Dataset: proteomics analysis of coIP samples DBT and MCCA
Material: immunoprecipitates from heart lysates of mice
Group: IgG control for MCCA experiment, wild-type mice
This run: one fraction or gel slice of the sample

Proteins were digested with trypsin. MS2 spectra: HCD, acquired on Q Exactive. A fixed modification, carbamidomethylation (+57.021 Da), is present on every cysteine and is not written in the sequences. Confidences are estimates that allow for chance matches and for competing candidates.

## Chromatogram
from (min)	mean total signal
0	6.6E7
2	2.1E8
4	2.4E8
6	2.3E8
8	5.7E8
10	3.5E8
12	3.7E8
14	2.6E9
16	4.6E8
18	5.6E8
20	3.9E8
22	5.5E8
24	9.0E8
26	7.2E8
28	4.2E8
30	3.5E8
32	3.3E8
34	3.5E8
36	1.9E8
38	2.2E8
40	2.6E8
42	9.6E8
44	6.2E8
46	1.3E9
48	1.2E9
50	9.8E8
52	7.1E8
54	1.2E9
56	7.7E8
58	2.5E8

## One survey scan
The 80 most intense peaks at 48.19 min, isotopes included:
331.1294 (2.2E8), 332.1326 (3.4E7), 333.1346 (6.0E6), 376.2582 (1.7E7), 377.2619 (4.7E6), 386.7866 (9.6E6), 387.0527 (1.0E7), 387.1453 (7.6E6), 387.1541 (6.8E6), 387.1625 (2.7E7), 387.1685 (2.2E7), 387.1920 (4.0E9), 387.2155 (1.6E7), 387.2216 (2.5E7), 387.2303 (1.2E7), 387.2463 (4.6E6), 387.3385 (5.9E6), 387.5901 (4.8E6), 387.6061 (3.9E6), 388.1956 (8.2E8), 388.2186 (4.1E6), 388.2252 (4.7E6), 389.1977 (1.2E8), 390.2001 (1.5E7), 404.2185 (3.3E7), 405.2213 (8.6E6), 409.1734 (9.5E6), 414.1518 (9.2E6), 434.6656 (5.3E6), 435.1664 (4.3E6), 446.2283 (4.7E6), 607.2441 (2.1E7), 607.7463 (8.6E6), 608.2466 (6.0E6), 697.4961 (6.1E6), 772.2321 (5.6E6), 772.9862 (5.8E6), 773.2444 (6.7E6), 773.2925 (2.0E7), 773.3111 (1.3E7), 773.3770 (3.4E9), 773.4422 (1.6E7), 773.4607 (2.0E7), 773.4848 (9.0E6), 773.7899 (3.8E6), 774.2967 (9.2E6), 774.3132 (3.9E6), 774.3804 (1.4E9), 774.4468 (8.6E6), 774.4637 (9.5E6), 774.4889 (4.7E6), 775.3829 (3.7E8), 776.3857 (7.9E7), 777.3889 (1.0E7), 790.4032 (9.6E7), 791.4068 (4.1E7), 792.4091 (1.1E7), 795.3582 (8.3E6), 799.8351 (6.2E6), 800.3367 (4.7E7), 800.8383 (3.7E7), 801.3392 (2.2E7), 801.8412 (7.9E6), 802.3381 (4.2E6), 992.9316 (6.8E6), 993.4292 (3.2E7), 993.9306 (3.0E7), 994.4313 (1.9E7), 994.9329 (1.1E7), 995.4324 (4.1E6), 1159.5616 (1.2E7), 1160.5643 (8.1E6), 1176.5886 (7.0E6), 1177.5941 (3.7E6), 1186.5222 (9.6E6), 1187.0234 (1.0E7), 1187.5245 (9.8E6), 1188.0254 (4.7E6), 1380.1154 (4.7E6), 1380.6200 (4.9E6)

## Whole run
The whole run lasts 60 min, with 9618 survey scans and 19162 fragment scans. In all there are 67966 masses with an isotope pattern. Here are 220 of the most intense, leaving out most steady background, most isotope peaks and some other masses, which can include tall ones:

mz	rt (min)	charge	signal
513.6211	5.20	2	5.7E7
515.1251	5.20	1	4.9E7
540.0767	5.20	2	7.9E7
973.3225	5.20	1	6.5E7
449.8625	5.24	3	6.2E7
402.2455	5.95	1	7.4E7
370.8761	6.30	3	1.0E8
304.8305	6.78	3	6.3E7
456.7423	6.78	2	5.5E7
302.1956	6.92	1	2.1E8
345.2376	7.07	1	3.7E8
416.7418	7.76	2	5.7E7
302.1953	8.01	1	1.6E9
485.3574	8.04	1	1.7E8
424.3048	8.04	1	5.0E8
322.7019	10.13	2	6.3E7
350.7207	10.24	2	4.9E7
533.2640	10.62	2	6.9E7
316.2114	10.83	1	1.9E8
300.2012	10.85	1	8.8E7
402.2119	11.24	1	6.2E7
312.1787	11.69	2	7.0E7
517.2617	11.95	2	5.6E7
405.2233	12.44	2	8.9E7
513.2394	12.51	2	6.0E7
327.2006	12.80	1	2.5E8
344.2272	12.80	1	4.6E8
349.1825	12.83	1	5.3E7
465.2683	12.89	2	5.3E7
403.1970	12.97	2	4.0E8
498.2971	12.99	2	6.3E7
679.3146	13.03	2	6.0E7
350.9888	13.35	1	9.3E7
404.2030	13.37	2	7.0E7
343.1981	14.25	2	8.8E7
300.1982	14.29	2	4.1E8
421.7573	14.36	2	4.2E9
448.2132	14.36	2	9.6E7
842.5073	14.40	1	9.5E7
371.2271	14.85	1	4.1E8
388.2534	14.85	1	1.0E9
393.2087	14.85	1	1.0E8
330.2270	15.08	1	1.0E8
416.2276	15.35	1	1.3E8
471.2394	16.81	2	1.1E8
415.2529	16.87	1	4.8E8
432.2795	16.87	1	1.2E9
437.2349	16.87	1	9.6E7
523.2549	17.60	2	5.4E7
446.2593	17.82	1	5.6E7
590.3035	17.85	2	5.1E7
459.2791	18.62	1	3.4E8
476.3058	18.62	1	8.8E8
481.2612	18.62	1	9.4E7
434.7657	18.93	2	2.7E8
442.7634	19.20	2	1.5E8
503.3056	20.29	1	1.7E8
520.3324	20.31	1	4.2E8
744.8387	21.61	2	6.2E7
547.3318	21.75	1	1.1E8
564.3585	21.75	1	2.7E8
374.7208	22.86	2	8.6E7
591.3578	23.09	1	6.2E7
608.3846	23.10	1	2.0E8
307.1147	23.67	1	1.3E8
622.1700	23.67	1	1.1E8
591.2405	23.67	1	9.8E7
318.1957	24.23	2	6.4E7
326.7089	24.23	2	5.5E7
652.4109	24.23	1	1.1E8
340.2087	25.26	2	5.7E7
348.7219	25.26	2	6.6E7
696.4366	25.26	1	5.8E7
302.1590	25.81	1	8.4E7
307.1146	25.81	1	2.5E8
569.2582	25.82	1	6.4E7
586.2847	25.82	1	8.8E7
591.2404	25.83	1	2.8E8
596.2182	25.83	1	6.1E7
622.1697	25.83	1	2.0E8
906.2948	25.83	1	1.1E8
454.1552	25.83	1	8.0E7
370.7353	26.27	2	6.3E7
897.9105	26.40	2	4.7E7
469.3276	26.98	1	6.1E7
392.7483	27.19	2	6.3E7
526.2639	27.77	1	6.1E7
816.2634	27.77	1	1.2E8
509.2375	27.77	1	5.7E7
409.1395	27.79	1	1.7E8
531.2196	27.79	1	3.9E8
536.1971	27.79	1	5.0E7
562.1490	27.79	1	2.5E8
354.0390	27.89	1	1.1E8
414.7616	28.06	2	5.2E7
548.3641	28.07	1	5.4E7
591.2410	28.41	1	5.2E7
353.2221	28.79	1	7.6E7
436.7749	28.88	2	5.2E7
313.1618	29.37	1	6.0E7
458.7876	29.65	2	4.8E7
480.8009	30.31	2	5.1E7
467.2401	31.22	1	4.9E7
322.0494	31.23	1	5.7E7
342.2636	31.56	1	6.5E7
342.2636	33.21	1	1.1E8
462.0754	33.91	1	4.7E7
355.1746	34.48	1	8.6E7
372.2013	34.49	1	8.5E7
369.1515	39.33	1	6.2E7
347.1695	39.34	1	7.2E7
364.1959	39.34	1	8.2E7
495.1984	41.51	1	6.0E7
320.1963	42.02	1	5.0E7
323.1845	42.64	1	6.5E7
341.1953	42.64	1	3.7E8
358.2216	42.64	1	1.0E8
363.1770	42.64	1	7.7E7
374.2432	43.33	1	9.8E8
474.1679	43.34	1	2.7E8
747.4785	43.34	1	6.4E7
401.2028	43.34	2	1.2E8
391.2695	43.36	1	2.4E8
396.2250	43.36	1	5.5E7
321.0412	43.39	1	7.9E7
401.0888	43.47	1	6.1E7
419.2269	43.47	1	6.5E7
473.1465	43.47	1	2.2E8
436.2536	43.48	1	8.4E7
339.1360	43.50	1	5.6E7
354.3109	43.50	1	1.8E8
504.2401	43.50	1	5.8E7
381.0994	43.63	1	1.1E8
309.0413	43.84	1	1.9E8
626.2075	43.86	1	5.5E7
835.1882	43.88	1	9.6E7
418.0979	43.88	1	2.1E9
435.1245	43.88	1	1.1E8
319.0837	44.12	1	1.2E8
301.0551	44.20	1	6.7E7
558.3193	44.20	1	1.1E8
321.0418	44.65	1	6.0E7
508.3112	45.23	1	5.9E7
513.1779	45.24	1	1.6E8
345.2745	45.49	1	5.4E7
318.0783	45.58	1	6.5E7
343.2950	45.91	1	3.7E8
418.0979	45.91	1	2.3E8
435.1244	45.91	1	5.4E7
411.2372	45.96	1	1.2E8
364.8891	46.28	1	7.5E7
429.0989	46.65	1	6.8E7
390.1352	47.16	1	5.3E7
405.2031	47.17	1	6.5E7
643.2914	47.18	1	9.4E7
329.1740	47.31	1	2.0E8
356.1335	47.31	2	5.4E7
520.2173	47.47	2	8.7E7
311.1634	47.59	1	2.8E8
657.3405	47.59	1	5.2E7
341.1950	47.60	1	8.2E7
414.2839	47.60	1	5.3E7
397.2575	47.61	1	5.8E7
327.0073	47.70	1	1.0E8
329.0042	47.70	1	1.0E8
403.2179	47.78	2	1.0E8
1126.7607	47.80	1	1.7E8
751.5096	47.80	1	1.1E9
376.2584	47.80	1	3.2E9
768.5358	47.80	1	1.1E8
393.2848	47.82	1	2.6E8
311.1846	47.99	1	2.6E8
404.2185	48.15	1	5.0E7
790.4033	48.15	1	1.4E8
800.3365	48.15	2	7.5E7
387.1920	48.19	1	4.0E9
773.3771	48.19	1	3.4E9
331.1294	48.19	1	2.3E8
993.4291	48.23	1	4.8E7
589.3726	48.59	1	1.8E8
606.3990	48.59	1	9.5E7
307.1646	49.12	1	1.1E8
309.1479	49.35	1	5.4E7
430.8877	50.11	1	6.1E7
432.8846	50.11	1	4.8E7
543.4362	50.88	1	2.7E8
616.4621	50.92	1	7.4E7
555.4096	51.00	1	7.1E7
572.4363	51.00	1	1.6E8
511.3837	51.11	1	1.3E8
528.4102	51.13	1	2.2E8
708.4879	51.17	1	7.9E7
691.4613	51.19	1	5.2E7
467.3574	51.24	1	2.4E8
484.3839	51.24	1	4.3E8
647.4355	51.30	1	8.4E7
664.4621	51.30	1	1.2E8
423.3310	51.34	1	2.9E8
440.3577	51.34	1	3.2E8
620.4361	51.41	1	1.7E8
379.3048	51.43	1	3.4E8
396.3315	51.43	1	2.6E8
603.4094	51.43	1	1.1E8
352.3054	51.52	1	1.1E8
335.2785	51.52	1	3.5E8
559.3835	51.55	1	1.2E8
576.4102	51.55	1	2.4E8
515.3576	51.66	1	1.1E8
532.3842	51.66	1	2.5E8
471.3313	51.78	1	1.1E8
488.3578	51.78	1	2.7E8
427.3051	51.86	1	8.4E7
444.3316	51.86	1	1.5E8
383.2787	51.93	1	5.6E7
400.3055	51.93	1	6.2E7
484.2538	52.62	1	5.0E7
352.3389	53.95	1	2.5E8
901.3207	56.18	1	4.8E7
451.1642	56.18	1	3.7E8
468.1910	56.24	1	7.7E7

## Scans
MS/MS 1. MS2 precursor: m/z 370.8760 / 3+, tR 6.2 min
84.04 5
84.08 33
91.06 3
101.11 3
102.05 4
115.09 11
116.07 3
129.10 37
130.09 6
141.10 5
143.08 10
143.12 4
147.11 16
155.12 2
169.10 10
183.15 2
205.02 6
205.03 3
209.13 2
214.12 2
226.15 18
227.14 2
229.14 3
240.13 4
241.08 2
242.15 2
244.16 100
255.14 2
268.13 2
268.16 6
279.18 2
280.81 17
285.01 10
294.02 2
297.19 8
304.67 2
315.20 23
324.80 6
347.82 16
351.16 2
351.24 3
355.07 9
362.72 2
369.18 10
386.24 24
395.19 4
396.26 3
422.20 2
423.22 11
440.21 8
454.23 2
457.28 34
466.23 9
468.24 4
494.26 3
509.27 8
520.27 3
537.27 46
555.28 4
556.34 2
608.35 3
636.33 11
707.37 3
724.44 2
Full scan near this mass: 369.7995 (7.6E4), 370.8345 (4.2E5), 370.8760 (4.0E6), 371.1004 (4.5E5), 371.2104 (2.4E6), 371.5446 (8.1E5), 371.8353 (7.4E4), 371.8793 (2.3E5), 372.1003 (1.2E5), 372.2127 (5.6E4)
Assignments:
m/z 147.11: y1
m/z 244.16: y2
m/z 315.20: y3
m/z 386.24: y4
m/z 457.28: y5
m/z 229.14: y5 2+
m/z 556.34: y6
m/z 724.44: y8
m/z 362.72: y8 2+
m/z 242.15: y8 3+
m/z 555.28: b5
m/z 129.10: y1-H2O
m/z 130.09: y1-NH3
m/z 226.15: y2-H2O
m/z 227.14: y2-NH3
m/z 297.19: y3-H2O
m/z 241.08: b2-H2O
m/z 369.18: b3-H2O
m/z 466.23: b4-H2O
m/z 537.27: b5-H2O
m/z 636.33: b6-H2O
m/z 707.37: b7-H2O
m/z 102.05: a1
m/z 115.09: internal-AA-CO
m/z 141.10: internal-PA-CO
m/z 143.08: internal-AA
m/z 169.10: internal-PA
m/z 214.12: internal-AAA
m/z 240.13: internal-AAP
m/z 268.16: internal-PAV
m/z 396.26: internal-KPAV
m/z 84.04: immonium E-H2O
m/z 84.08: immonium K-NH3
m/z 101.11: immonium K
Peptide: EEKPAVAAAPK, 0.99

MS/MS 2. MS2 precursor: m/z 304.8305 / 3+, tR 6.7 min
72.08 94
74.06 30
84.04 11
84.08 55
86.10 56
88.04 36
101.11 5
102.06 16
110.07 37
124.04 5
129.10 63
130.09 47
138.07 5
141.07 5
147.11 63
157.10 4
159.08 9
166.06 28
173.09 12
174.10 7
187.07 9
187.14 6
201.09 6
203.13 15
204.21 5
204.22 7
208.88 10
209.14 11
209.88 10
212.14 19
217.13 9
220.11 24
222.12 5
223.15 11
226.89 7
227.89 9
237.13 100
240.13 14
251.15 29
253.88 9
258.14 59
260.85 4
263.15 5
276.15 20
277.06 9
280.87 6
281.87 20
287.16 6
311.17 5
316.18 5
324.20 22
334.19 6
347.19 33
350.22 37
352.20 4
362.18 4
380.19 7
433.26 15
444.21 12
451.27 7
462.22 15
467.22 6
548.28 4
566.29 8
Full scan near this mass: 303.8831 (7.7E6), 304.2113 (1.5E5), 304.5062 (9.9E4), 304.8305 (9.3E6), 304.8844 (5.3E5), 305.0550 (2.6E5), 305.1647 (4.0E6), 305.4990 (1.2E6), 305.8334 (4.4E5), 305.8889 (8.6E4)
Assignments:
m/z 147.11: y1
m/z 74.06: y1 2+
m/z 276.15: y2
m/z 347.19: y3
m/z 174.10: y3 2+
m/z 462.22: y4
m/z 237.13: b2
m/z 350.22: b3
m/z 451.27: b4
m/z 566.29: b5
m/z 129.10: y1-H2O
m/z 130.09: y1-NH3
m/z 258.14: y2-H2O
m/z 444.21: y4-H2O
m/z 433.26: b4-H2O
m/z 217.13: b4-H2O 2+
m/z 548.28: b5-H2O
m/z 209.14: a2
m/z 159.08: internal-DA-CO
m/z 173.09: internal-AE-CO
m/z 187.07: internal-DA
m/z 201.09: internal-AE
m/z 223.15: internal-HL-CO
m/z 251.15: internal-HL
m/z 334.19: internal-HLT-H2O
m/z 352.20: internal-HLT
m/z 467.22: internal-HLTD
m/z 72.08: immonium V
m/z 84.04: immonium E-H2O
m/z 84.08: immonium K-NH3
m/z 86.10: immonium L/I
m/z 88.04: immonium D
m/z 101.11: immonium K
m/z 102.06: immonium E
m/z 110.07: immonium H
Peptide: VHLTDAEK, 0.99

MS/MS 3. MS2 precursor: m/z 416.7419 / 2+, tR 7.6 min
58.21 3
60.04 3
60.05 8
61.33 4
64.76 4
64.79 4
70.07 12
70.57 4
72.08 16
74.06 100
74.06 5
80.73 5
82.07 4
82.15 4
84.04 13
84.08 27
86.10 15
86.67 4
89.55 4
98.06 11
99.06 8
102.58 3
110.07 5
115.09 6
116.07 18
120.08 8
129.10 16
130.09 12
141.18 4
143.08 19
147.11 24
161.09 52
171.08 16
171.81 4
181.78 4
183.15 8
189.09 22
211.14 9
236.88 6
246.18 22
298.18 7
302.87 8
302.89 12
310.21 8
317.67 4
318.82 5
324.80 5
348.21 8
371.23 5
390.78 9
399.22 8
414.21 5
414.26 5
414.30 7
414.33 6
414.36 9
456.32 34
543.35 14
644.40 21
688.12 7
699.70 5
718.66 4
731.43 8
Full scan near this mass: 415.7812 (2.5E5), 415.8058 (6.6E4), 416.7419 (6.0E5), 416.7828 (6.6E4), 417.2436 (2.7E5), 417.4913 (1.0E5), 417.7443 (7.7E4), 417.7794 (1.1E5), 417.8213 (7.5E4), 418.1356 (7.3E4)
Assignments:
m/z 147.11: y1
m/z 246.18: y2
m/z 456.32: y4
m/z 543.35: y5
m/z 644.40: y6
m/z 731.43: y7
m/z 189.09: b2
m/z 129.10: y1-H2O
m/z 130.09: y1-NH3
m/z 171.08: b2-H2O
m/z 74.06: a1
m/z 161.09: a2
m/z 183.15: internal-PI-CO
m/z 211.14: internal-PI
m/z 298.18: internal-SPI
m/z 310.21: internal-PIV
m/z 399.22: internal-TSPI
m/z 60.05: immonium S
m/z 70.07: immonium P
m/z 72.08: immonium V
m/z 84.08: immonium K-NH3
m/z 86.10: immonium L/I
Peptide: TSTSPIVK, 0.99

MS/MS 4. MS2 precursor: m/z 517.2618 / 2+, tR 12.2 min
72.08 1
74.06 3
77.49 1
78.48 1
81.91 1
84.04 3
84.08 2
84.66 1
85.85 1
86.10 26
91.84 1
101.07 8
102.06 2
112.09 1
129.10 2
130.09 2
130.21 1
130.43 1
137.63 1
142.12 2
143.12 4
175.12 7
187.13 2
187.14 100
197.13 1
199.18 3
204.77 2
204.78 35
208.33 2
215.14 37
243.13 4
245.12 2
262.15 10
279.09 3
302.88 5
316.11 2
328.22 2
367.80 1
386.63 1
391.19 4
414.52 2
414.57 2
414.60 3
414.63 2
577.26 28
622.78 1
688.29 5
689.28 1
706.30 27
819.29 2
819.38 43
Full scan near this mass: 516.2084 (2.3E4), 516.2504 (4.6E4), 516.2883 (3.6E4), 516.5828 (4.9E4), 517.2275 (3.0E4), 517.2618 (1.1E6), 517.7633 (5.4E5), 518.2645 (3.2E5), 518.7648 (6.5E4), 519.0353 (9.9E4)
Assignments:
m/z 175.12: y1
m/z 262.15: y2
m/z 391.19: y3
m/z 577.26: y5
m/z 706.30: y6
m/z 819.38: y7
m/z 215.14: b2
m/z 328.22: b3
m/z 245.12: y2-NH3
m/z 688.29: y6-H2O
m/z 197.13: b2-H2O
m/z 74.06: a1
m/z 187.14: a2
m/z 243.13: internal-LE
m/z 316.11: internal-EGE
m/z 84.04: immonium E-H2O
m/z 86.10: immonium L/I
m/z 102.06: immonium E
m/z 112.09: immonium R-NH3
Peptide: TLLEGEESR, 0.99

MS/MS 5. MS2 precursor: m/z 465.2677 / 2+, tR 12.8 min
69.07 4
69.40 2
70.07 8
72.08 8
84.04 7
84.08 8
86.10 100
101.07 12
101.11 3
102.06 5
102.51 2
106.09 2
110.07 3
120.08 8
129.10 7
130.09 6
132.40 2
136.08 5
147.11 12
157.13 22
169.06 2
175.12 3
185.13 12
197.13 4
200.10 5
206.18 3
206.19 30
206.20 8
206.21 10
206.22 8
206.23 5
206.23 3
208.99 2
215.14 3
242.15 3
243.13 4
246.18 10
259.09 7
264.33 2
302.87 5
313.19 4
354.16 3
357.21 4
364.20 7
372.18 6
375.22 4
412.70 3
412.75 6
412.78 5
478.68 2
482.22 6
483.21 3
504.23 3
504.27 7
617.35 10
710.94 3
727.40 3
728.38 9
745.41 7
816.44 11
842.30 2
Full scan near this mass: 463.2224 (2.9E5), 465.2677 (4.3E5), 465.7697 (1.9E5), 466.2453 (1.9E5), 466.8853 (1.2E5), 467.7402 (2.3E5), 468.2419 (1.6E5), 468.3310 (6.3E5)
Assignments:
m/z 147.11: y1
m/z 246.18: y2
m/z 375.22: y3
m/z 504.27: y4
m/z 617.35: y5
m/z 745.41: y6
m/z 816.44: y7
m/z 185.13: b2
m/z 313.19: b3
m/z 129.10: y1-H2O
m/z 130.09: y1-NH3
m/z 357.21: y3-H2O
m/z 727.40: y6-H2O
m/z 728.38: y6-NH3
m/z 364.20: y6-H2O 2+
m/z 157.13: a2
m/z 200.10: internal-AQ
m/z 215.14: internal-LE-CO
m/z 242.15: internal-QL
m/z 243.13: internal-LE
m/z 259.09: internal-EE
m/z 354.16: internal-LEE-H2O
m/z 372.18: internal-LEE
m/z 72.08: immonium V
m/z 84.04: immonium E-H2O
m/z 84.08: immonium K-NH3
m/z 86.10: immonium L/I
m/z 101.07: immonium Q
m/z 101.11: immonium K
m/z 102.06: immonium E
Peptide: IAQLEEVK, 0.99

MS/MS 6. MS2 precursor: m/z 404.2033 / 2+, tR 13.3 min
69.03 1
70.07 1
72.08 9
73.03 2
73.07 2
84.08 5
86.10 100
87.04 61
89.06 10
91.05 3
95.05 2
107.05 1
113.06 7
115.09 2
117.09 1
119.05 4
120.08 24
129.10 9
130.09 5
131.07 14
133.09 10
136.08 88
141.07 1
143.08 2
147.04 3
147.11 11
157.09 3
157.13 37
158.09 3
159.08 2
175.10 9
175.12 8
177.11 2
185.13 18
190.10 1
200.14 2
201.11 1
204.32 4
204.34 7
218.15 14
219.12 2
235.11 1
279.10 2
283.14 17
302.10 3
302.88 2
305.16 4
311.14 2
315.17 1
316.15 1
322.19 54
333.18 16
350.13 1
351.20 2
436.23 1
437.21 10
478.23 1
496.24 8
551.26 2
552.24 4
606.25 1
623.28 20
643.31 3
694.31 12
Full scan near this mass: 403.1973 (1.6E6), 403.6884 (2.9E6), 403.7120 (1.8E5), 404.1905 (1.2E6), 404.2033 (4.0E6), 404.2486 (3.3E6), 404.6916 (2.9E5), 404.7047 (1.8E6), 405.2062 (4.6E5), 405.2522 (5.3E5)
Assignments:
m/z 175.12: y1
m/z 322.19: y2
m/z 437.21: y3
m/z 552.24: y4
m/z 623.28: y5
m/z 694.31: y6
m/z 185.13: b2
m/z 158.09: y1-NH3
m/z 305.16: y2-NH3
m/z 606.25: y5-NH3
m/z 157.13: a2
m/z 115.09: internal-AA-CO
m/z 143.08: internal-AA
m/z 302.10: internal-ADD
m/z 86.10: immonium L/I
m/z 120.08: immonium F
Peptide: LAADDFR, 0.99

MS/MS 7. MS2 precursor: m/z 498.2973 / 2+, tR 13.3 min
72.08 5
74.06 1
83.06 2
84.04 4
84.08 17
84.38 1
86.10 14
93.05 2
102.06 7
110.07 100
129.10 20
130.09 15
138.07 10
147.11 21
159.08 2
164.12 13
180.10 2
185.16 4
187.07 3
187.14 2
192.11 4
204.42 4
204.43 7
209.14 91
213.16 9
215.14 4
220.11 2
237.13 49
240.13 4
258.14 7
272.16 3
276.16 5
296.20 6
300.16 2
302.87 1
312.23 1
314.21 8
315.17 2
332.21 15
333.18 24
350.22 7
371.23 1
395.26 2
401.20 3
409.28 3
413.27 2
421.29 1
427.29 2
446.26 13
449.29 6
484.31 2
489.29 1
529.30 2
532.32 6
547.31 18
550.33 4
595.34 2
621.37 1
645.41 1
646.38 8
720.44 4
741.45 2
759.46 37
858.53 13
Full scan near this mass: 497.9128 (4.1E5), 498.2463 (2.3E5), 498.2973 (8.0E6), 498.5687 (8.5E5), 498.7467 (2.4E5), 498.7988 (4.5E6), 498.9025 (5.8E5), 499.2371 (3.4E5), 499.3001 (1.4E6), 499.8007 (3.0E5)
Assignments:
m/z 147.11: y1
m/z 276.16: y2
m/z 333.18: y3
m/z 446.26: y4
m/z 547.31: y5
m/z 646.38: y6
m/z 759.46: y7
m/z 858.53: y8
m/z 237.13: b2
m/z 350.22: b3
m/z 449.29: b4
m/z 550.33: b5
m/z 720.44: b7
m/z 129.10: y1-H2O
m/z 130.09: y1-NH3
m/z 258.14: y2-H2O
m/z 315.17: y3-H2O
m/z 529.30: y5-H2O
m/z 741.45: y7-H2O
m/z 371.23: y7-H2O 2+
m/z 532.32: b5-H2O
m/z 645.41: b6-H2O
m/z 209.14: a2
m/z 421.29: a4
m/z 489.29: p-H2O 2+
m/z 159.08: internal-GE-CO
m/z 185.16: internal-VL-CO
m/z 187.07: internal-GE
m/z 187.14: internal-TL-CO
m/z 213.16: internal-VL
m/z 215.14: internal-TL
m/z 272.16: internal-TLG
m/z 296.20: internal-LVT-H2O
m/z 300.16: internal-LGE
m/z 312.23: internal-VLV
m/z 314.21: internal-LVT
m/z 401.20: internal-TLGE
m/z 413.27: internal-VLVT
m/z 427.29: internal-LVTL
m/z 72.08: immonium V
m/z 74.06: immonium T
m/z 84.04: immonium E-H2O
m/z 84.08: immonium K-NH3
m/z 86.10: immonium L/I
m/z 102.06: immonium E
m/z 110.07: immonium H
Peptide: HVLVTLGEK, 0.99

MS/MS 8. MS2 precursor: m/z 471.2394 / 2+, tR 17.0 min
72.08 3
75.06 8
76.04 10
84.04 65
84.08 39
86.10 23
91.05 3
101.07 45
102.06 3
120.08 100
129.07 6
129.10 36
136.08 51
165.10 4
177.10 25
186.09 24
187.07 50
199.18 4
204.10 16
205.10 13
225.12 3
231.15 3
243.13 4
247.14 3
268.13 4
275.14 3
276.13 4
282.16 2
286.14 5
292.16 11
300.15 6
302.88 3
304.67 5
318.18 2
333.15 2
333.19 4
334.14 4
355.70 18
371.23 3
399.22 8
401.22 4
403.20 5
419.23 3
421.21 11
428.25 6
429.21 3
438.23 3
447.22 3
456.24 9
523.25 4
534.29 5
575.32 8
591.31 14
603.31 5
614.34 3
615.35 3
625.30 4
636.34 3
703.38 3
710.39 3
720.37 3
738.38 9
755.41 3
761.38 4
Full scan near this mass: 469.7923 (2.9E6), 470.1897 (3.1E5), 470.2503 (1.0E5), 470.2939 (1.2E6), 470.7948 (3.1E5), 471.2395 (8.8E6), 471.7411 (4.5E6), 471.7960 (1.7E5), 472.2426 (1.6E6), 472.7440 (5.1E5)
Assignments:
m/z 76.04: y1
m/z 204.10: y2
m/z 292.16: b2
m/z 421.21: b3
m/z 534.29: b4
m/z 591.31: b5
m/z 738.38: b6
m/z 186.09: y2-H2O
m/z 187.07: y2-NH3
m/z 333.15: y3-H2O
m/z 334.14: y3-NH3
m/z 761.38: y7-NH3
m/z 275.14: b2-NH3
m/z 403.20: b3-H2O
m/z 720.37: b6-H2O
m/z 710.39: a6
m/z 177.10: internal-GF-CO
m/z 205.10: internal-GF
m/z 225.12: internal-EL-H2O
m/z 243.13: internal-EL
m/z 276.13: internal-FQ
m/z 300.15: internal-ELG
m/z 318.18: internal-LGF
m/z 371.23: internal-KEL
m/z 428.25: internal-KELG
m/z 447.22: internal-ELGF
m/z 84.04: immonium E-H2O
m/z 84.08: immonium K-NH3
m/z 86.10: immonium L/I
m/z 101.07: immonium Q
m/z 102.06: immonium E
m/z 120.08: immonium F
m/z 136.08: immonium Y
Peptide: YKELGFQG, 0.99

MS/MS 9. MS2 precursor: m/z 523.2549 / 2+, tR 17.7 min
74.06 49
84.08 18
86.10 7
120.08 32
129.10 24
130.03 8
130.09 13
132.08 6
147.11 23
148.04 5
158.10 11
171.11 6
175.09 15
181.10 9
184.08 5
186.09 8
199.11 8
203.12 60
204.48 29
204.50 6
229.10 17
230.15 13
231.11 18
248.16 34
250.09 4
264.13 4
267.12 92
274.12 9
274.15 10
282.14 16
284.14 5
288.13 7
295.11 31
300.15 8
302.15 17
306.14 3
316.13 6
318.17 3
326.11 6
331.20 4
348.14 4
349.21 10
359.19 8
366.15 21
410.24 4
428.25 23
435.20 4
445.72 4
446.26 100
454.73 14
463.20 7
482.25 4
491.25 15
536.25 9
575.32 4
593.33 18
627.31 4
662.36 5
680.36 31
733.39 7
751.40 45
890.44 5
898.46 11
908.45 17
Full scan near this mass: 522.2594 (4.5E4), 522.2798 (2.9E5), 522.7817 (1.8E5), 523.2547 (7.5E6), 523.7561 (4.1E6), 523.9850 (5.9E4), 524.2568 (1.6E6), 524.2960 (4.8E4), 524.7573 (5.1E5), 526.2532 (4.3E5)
Assignments:
m/z 147.11: y1
m/z 248.16: y2
m/z 349.21: y3
m/z 446.26: y4
m/z 593.33: y5
m/z 680.36: y6
m/z 751.40: y7
m/z 898.46: y8
m/z 295.11: b2
m/z 366.15: b3
m/z 129.10: y1-H2O
m/z 130.09: y1-NH3
m/z 230.15: y2-H2O
m/z 331.20: y3-H2O
m/z 428.25: y4-H2O
m/z 575.32: y5-H2O
m/z 662.36: y6-H2O
m/z 733.39: y7-H2O
m/z 231.11: b2-CH4SO
m/z 302.15: b3-CH4SO
m/z 348.14: b3-H2O
m/z 536.25: b5-CH4SO
m/z 267.12: a2
m/z 491.25: p-CH4SO 2+
m/z 171.11: internal-PT-CO
m/z 181.10: internal-PT-H2O
m/z 199.11: internal-PT
m/z 282.14: internal-PTT-H2O
m/z 288.13: internal-FAS-H2O
m/z 300.15: internal-PTT
m/z 306.14: internal-FAS
m/z 74.06: immonium T
m/z 84.08: immonium K-NH3
m/z 120.08: immonium F
Peptide: M[Oxidation]FASFPTTK, 0.99

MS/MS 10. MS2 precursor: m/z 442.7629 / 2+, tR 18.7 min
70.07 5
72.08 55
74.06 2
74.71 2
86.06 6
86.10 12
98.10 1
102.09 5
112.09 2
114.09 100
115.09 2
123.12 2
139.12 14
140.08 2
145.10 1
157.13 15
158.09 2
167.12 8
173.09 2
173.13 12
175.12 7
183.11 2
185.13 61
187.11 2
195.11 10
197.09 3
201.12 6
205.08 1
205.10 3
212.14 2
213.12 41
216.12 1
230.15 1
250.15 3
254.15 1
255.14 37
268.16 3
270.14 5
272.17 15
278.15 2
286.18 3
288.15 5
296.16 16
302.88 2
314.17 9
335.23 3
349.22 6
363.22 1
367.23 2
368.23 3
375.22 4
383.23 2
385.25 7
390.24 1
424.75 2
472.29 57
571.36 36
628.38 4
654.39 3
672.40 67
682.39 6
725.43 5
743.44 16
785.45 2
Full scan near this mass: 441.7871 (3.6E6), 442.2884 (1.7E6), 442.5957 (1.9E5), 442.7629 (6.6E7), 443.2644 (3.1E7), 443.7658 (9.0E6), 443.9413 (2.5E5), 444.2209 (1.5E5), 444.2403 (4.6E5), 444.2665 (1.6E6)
Assignments:
m/z 175.12: y1
m/z 272.17: y2
m/z 385.25: y3
m/z 472.29: y4
m/z 571.36: y5
m/z 672.40: y6
m/z 743.44: y7
m/z 213.12: b2
m/z 314.17: b3
m/z 158.09: y1-NH3
m/z 255.14: y2-NH3
m/z 368.23: y3-NH3
m/z 654.39: y6-H2O
m/z 725.43: y7-H2O
m/z 363.22: y7-H2O 2+
m/z 195.11: b2-H2O
m/z 296.16: b3-H2O
m/z 114.09: a1
m/z 185.13: a2
m/z 286.18: a3
m/z 145.10: internal-AT-CO
m/z 173.09: internal-AT
m/z 173.13: internal-TV-CO
m/z 183.11: internal-TV-H2O
m/z 187.11: internal-VS
m/z 201.12: internal-TV
m/z 270.14: internal-TVS-H2O
m/z 288.15: internal-TVS
m/z 70.07: immonium P
m/z 72.08: immonium V
m/z 74.06: immonium T
m/z 86.10: immonium L/I
m/z 112.09: immonium R-NH3
Peptide: [Acetyl]-VATVSLPR, 0.85

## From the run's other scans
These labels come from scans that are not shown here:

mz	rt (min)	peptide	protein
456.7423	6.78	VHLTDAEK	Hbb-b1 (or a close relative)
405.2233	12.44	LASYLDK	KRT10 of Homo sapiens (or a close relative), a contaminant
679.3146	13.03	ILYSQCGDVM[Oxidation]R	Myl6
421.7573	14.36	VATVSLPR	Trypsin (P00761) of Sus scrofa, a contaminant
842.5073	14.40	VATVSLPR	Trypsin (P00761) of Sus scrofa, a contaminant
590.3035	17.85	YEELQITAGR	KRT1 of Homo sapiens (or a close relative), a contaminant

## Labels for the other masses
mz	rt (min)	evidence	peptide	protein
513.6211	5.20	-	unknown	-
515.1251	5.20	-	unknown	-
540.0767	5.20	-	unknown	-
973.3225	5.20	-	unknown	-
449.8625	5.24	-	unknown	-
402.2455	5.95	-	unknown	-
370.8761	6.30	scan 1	EEKPAVAAAPK	Cryab
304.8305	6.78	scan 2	VHLTDAEK	Hbb-b1 (or a close relative)
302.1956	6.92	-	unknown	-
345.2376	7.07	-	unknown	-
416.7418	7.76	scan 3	TSTSPIVK	Igk
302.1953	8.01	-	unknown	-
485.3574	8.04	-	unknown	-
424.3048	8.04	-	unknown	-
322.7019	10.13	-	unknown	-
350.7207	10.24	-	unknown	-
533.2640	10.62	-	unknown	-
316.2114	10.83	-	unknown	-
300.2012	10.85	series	likely an ethoxylated polymer, in a series 44.026 Da apart in neutral mass	-
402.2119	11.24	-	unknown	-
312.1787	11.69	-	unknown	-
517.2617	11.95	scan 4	TLLEGEESR	KRT1 of Homo sapiens (or a close relative), a contaminant
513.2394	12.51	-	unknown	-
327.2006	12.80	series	likely an ethoxylated polymer, in a series 44.026 Da apart in neutral mass	-
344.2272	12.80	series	likely an ethoxylated polymer, in a series 44.026 Da apart in neutral mass	-
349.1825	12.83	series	likely an ethoxylated polymer, in a series 44.026 Da apart in neutral mass	-
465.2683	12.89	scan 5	IAQLEEVK	Atp5pb
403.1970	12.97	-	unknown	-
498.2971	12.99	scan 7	HVLVTLGEK	Myl6
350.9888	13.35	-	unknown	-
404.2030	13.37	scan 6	LAADDFR	KRT10 of Homo sapiens (or a close relative), a contaminant
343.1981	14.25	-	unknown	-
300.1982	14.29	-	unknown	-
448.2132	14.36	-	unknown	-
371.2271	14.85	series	likely an ethoxylated polymer, in a series 44.026 Da apart in neutral mass	-
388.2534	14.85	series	likely an ethoxylated polymer, in a series 44.026 Da apart in neutral mass	-
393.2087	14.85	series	likely an ethoxylated polymer, in a series 44.026 Da apart in neutral mass	-
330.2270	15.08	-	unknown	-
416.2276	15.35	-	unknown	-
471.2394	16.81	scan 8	YKELGFQG	Mb
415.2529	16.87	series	likely an ethoxylated polymer, in a series 44.026 Da apart in neutral mass	-
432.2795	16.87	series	likely an ethoxylated polymer, in a series 44.026 Da apart in neutral mass	-
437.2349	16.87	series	likely an ethoxylated polymer, in a series 44.026 Da apart in neutral mass	-
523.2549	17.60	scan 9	M[Oxidation]FASFPTTK	Hba (or a close relative)
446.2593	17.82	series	likely an ethoxylated polymer, in a series 44.026 Da apart in neutral mass	-
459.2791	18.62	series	likely an ethoxylated polymer, in a series 44.026 Da apart in neutral mass	-
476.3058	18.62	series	likely an ethoxylated polymer, in a series 44.026 Da apart in neutral mass	-
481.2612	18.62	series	likely an ethoxylated polymer, in a series 44.026 Da apart in neutral mass	-
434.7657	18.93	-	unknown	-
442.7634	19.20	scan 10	[Acetyl]-VATVSLPR	Trypsin (P00761) of Sus scrofa, a contaminant
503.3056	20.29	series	likely an ethoxylated polymer, in a series 44.026 Da apart in neutral mass	-
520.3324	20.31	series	likely an ethoxylated polymer, in a series 44.026 Da apart in neutral mass	-
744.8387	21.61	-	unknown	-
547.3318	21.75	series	likely an ethoxylated polymer, in a series 44.026 Da apart in neutral mass	-
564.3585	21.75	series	likely an ethoxylated polymer, in a series 44.026 Da apart in neutral mass	-
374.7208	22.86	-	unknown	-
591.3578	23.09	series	likely an ethoxylated polymer, in a series 44.026 Da apart in neutral mass	-
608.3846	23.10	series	likely an ethoxylated polymer, in a series 44.026 Da apart in neutral mass	-
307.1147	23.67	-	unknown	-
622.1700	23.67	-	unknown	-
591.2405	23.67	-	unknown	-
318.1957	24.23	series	likely an ethoxylated polymer, in a series 44.026 Da apart in neutral mass	-
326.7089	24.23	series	likely an ethoxylated polymer, in a series 44.026 Da apart in neutral mass	-
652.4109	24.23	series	likely an ethoxylated polymer, in a series 44.026 Da apart in neutral mass	-
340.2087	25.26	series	likely an ethoxylated polymer, in a series 44.026 Da apart in neutral mass	-
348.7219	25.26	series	likely an ethoxylated polymer, in a series 44.026 Da apart in neutral mass	-
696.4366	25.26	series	likely an ethoxylated polymer, in a series 44.026 Da apart in neutral mass	-
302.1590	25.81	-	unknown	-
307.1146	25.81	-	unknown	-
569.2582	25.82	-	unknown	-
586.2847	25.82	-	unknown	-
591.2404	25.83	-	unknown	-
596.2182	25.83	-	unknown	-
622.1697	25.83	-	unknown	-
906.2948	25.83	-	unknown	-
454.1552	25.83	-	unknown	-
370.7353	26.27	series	likely an ethoxylated polymer, in a series 44.026 Da apart in neutral mass	-
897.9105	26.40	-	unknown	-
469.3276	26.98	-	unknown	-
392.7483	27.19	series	likely an ethoxylated polymer, in a series 44.026 Da apart in neutral mass	-
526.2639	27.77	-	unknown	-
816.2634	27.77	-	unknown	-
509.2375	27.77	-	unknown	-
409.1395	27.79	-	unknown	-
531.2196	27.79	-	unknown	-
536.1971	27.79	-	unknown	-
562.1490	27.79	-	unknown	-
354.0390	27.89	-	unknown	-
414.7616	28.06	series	likely an ethoxylated polymer, in a series 44.026 Da apart in neutral mass	-
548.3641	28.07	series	likely an ethoxylated polymer, in a series 44.026 Da apart in neutral mass	-
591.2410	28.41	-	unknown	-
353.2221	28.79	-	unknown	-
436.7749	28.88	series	likely an ethoxylated polymer, in a series 44.026 Da apart in neutral mass	-
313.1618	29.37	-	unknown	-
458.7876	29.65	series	likely an ethoxylated polymer, in a series 44.026 Da apart in neutral mass	-
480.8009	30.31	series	likely an ethoxylated polymer, in a series 44.026 Da apart in neutral mass	-
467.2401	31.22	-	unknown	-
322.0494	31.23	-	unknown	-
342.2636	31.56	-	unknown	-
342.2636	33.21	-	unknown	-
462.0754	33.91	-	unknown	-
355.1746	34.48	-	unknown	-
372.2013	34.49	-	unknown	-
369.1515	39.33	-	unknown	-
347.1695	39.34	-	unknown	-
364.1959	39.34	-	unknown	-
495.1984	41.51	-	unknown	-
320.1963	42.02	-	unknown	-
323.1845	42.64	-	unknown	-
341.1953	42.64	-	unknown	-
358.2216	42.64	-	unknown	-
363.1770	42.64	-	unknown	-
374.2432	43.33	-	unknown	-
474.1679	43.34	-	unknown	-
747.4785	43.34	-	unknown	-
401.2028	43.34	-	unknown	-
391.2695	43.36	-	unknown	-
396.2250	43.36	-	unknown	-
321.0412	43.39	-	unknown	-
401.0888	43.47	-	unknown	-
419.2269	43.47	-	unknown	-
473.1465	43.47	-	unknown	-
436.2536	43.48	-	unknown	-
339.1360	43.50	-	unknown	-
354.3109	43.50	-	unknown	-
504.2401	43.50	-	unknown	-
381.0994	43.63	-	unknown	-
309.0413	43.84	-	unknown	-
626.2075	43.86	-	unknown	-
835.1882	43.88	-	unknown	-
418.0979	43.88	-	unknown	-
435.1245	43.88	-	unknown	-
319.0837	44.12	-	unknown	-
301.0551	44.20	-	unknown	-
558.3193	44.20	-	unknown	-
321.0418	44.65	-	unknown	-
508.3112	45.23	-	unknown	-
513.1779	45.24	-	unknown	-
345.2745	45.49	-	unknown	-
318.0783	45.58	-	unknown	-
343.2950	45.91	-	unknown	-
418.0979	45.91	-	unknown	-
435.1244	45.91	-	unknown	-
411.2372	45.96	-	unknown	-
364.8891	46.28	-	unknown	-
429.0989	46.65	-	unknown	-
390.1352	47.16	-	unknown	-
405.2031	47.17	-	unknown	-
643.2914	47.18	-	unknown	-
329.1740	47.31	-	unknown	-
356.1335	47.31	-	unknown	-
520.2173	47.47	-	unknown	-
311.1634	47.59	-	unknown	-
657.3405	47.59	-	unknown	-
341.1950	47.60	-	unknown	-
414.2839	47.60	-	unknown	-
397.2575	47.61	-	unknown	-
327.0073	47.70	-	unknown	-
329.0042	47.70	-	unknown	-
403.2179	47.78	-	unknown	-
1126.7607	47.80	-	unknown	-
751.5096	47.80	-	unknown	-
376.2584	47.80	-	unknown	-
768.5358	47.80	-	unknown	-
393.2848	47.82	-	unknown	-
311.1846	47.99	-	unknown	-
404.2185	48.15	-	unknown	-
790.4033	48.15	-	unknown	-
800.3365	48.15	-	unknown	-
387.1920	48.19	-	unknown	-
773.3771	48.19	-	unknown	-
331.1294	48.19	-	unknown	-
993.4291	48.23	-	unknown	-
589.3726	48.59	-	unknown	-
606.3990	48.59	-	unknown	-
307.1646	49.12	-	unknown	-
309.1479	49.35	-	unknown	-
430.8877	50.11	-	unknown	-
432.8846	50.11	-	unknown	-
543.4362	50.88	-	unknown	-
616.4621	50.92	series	likely an ethoxylated polymer, in a series 44.026 Da apart in neutral mass	-
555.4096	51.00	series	likely an ethoxylated polymer, in a series 44.026 Da apart in neutral mass	-
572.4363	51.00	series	likely an ethoxylated polymer, in a series 44.026 Da apart in neutral mass	-
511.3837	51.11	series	likely an ethoxylated polymer, in a series 44.026 Da apart in neutral mass	-
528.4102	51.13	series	likely an ethoxylated polymer, in a series 44.026 Da apart in neutral mass	-
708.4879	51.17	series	likely an ethoxylated polymer, in a series 44.026 Da apart in neutral mass	-
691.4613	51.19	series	likely an ethoxylated polymer, in a series 44.026 Da apart in neutral mass	-
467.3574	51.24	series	likely an ethoxylated polymer, in a series 44.026 Da apart in neutral mass	-
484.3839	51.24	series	likely an ethoxylated polymer, in a series 44.026 Da apart in neutral mass	-
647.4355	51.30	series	likely an ethoxylated polymer, in a series 44.026 Da apart in neutral mass	-
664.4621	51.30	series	likely an ethoxylated polymer, in a series 44.026 Da apart in neutral mass	-
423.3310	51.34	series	likely an ethoxylated polymer, in a series 44.026 Da apart in neutral mass	-
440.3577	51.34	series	likely an ethoxylated polymer, in a series 44.026 Da apart in neutral mass	-
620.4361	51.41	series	likely an ethoxylated polymer, in a series 44.026 Da apart in neutral mass	-
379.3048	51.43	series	likely an ethoxylated polymer, in a series 44.026 Da apart in neutral mass	-
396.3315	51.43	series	likely an ethoxylated polymer, in a series 44.026 Da apart in neutral mass	-
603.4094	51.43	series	likely an ethoxylated polymer, in a series 44.026 Da apart in neutral mass	-
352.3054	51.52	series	likely an ethoxylated polymer, in a series 44.026 Da apart in neutral mass	-
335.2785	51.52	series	likely an ethoxylated polymer, in a series 44.026 Da apart in neutral mass	-
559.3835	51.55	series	likely an ethoxylated polymer, in a series 44.026 Da apart in neutral mass	-
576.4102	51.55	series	likely an ethoxylated polymer, in a series 44.026 Da apart in neutral mass	-
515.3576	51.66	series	likely an ethoxylated polymer, in a series 44.026 Da apart in neutral mass	-
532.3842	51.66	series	likely an ethoxylated polymer, in a series 44.026 Da apart in neutral mass	-
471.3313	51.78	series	likely an ethoxylated polymer, in a series 44.026 Da apart in neutral mass	-
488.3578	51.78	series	likely an ethoxylated polymer, in a series 44.026 Da apart in neutral mass	-
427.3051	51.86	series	likely an ethoxylated polymer, in a series 44.026 Da apart in neutral mass	-
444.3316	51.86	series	likely an ethoxylated polymer, in a series 44.026 Da apart in neutral mass	-
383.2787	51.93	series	likely an ethoxylated polymer, in a series 44.026 Da apart in neutral mass	-
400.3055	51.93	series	likely an ethoxylated polymer, in a series 44.026 Da apart in neutral mass	-
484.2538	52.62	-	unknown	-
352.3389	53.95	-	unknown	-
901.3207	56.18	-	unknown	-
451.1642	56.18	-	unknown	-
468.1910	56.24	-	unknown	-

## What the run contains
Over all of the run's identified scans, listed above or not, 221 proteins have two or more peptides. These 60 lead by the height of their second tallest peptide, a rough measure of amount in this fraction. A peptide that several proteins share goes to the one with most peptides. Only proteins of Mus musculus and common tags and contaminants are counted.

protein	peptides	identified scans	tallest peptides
Keratin, type I cytoskeletal 10 (KRT10, P13645, Homo sapiens), a common contaminant	35	75	8.9E7 7.0E7 4.6E7
Myosin light polypeptide 6 (Myl6, Q60605)	10	40	8.6E7 6.3E7 6.0E7
Keratin, type II cytoskeletal 1 (KRT1, P04264, Homo sapiens), a common contaminant	49	107	5.8E7 5.6E7 5.1E7
Trypsin (P00761, Sus scrofa), a common contaminant	10	79	4.2E9 5.6E7 1.2E7
Myoglobin (Mb, P04247)	17	68	1.1E8 4.3E7 4.1E7
Fatty acid-binding protein, heart (Fabp3, P11404)	6	13	3.3E7 3.2E7 2.1E7
ATP synthase peripheral stalk subunit OSCP, mitochondrial (Atp5po, Q9DB20)	14	54	3.6E7 3.0E7 2.6E7
Alpha-crystallin B chain (Cryab, P23927)	13	53	1.0E8 3.0E7 2.5E7
Hemoglobin subunit beta-1 (Hbb-b1, P02088)	17	66	6.3E7 2.7E7 2.6E7
Keratin, type II cytoskeletal 2 epidermal (KRT2, P35908, Homo sapiens), a common contaminant	33	46	2.8E7 2.4E7 2.2E7
Keratin, type I cytoskeletal 9 (KRT9, P35527, Homo sapiens), a common contaminant	24	51	2.2E7 2.1E7 1.9E7
Hemoglobin subunit alpha (Hba, P01942)	8	34	5.4E7 1.9E7 1.3E7
Myosin regulatory light chain 12B (Myl12b, Q3THE2)	11	25	2.5E7 1.9E7 1.0E7
Immunoglobulin G-binding protein G (spg, P06654, Streptococcus sp.), a common contaminant	10	32	2.0E7 1.3E7 8.0E6
ATP synthase peripheral stalk subunit b, mitochondrial (Atp5pb, Q9CQQ7)	11	22	5.3E7 1.2E7 9.3E6
Thioredoxin-dependent peroxide reductase, mitochondrial (Prdx3, P20108)	9	17	2.2E7 1.2E7 4.1E6
Igk protein (Igk, Q58EU8)	16	31	5.7E7 1.1E7 9.5E6
ATP synthase F(1) complex subunit delta, mitochondrial (Atp5f1d, Q9D3D9)	2	3	1.4E7 9.9E6
Adenylate kinase isoenzyme 1 (Ak1, Q9R0Y5)	9	17	1.3E7 9.4E6 9.0E6
Mitochondrial pyruvate carrier 1 (Mpc1, P63030)	4	6	1.5E7 8.8E6 1.8E6
Histone H3.3 (H3-3a, P84244) (or a close relative)	4	4	1.0E7 8.7E6 7.0E6
ATP synthase peripheral stalk subunit d, mitochondrial (Atp5pd, Q9DCX2)	13	25	2.6E7 8.3E6 5.0E6
Cysteine and glycine-rich protein 3 (Csrp3, P50462)	12	21	1.1E7 7.3E6 4.3E6
Peroxiredoxin-1 (Prdx1, P35700)	7	10	1.3E7 7.2E6 6.7E6
Ras-related protein Rab-1A (Rab1a, P62821)	6	7	8.0E6 7.0E6 3.1E6
Histone H2B type 1-C/E/G (H2bc4, Q6ZWY9) (or a close relative)	4	6	9.6E6 6.9E6 2.5E6
ADP/ATP translocase 1 (Slc25a4, P48962)	17	19	1.3E7 6.5E6 5.8E6
Large ribosomal subunit protein eL28 (Rpl28, P41105)	9	12	6.4E6 6.3E6 5.2E6
Small ribosomal subunit protein uS15 (Rps13, P62301)	6	8	6.2E6 5.5E6 5.0E6
Small ribosomal subunit protein uS17 (Rps11, P62281)	8	10	7.4E6 5.2E6 2.1E6
Mitochondrial pyruvate carrier 2 (Mpc2, Q9D023)	9	27	5.1E6 5.1E6 4.9E6
Cytochrome c, somatic (Cycs, P62897)	5	10	7.9E6 4.9E6 3.7E6
Cytochrome c oxidase subunit 5B, mitochondrial (Cox5b, P19536)	2	6	6.5E6 4.9E6
Myosin regulatory light chain 2, ventricular/cardiac muscle isoform (Myl2, P51667)	12	17	1.5E7 4.6E6 3.7E6
Small ribosomal subunit protein mS25 (Mrps25, Q9D125)	11	13	6.5E6 4.6E6 4.5E6
Small ribosomal subunit protein bS6m (Mrps6, P58064)	5	7	5.9E6 4.6E6 3.7E6
Peroxiredoxin-2 (Prdx2, Q61171)	8	13	9.7E6 4.5E6 3.3E6
Hemoglobin subunit beta-2 (Hbb-b2, P02089)	4	7	5.3E6 4.4E6 6.4E5
Acyl-coenzyme A thioesterase 13 (Acot13, Q9CQR4)	6	6	1.9E7 4.4E6 1.1E6
Immunoglobulin heavy constant gamma 2A (Ighg2a, P01865) (or a close relative)	7	10	5.4E6 4.3E6 1.2E6
trypsin (Try10, Q792Z1)	2	5	4.3E6 4.3E6
Heat shock protein beta-6 (Hspb6, Q5EBG6)	6	10	4.6E6 3.9E6 7.6E5
Large ribosomal subunit protein eL27 (Rpl27, P61358)	4	5	5.6E6 3.9E6 1.1E6
Fatty acid-binding protein, adipocyte (Fabp4, P04117)	8	9	1.7E7 3.8E6 2.4E6
Histone H4 (H4c1, P62806)	5	6	5.8E6 3.8E6 3.2E6
Cytochrome c oxidase subunit NDUFA4 (Ndufa4, Q62425)	6	8	4.4E6 3.7E6 2.8E6
Ig-like domain-containing protein (Q9D8L4)	11	18	2.8E7 3.3E6 1.4E6
ADP-ribosylation factor 1 (Arf1, P84078) (or a close relative)	7	9	5.8E6 3.3E6 9.7E5
Small ribosomal subunit protein uS10 (Rps20, P60867)	4	4	3.9E6 3.2E6 1.4E6
Troponin C, slow skeletal and cardiac muscles (Tnnc1, P19123)	6	9	6.4E6 2.9E6 1.9E6
Large ribosomal subunit protein eL20 (Rpl18a, P62717)	6	7	3.2E6 2.9E6 2.8E6
Small ribosomal subunit protein uS19 (Rps15, P62843)	3	5	6.1E6 2.9E6 1.1E6
Dermatopontin (Dpt, Q9QZZ6)	6	7	2.0E7 2.8E6 2.0E6
Keratin, type II cytoskeletal 5 (KRT5, P13647, Homo sapiens), a common contaminant	16	17	4.0E6 2.7E6 1.9E6
Histone H2A type 1-B (H2ac4, C0HKE1) (or a close relative)	3	7	6.1E6 2.7E6 1.1E6
Myosin light chain 4 (Myl4, P09541)	4	6	3.2E6 2.7E6 1.8E6
Small ribosomal subunit protein uS8 (Rps15a, P62245)	4	4	3.2E6 2.7E6 1.9E6
Large ribosomal subunit protein uL24 (Rpl26, P61255)	9	12	2.9E6 2.6E6 2.5E6
Coenzyme Q-binding protein COQ10 homolog B, mitochondrial (Coq10a, E9Q3H6)	7	11	3.8E6 2.6E6 1.3E6
Mitochondrial fission process protein 1 (Mtfp1, Q9CRB8)	7	10	3.4E6 2.6E6 2.1E6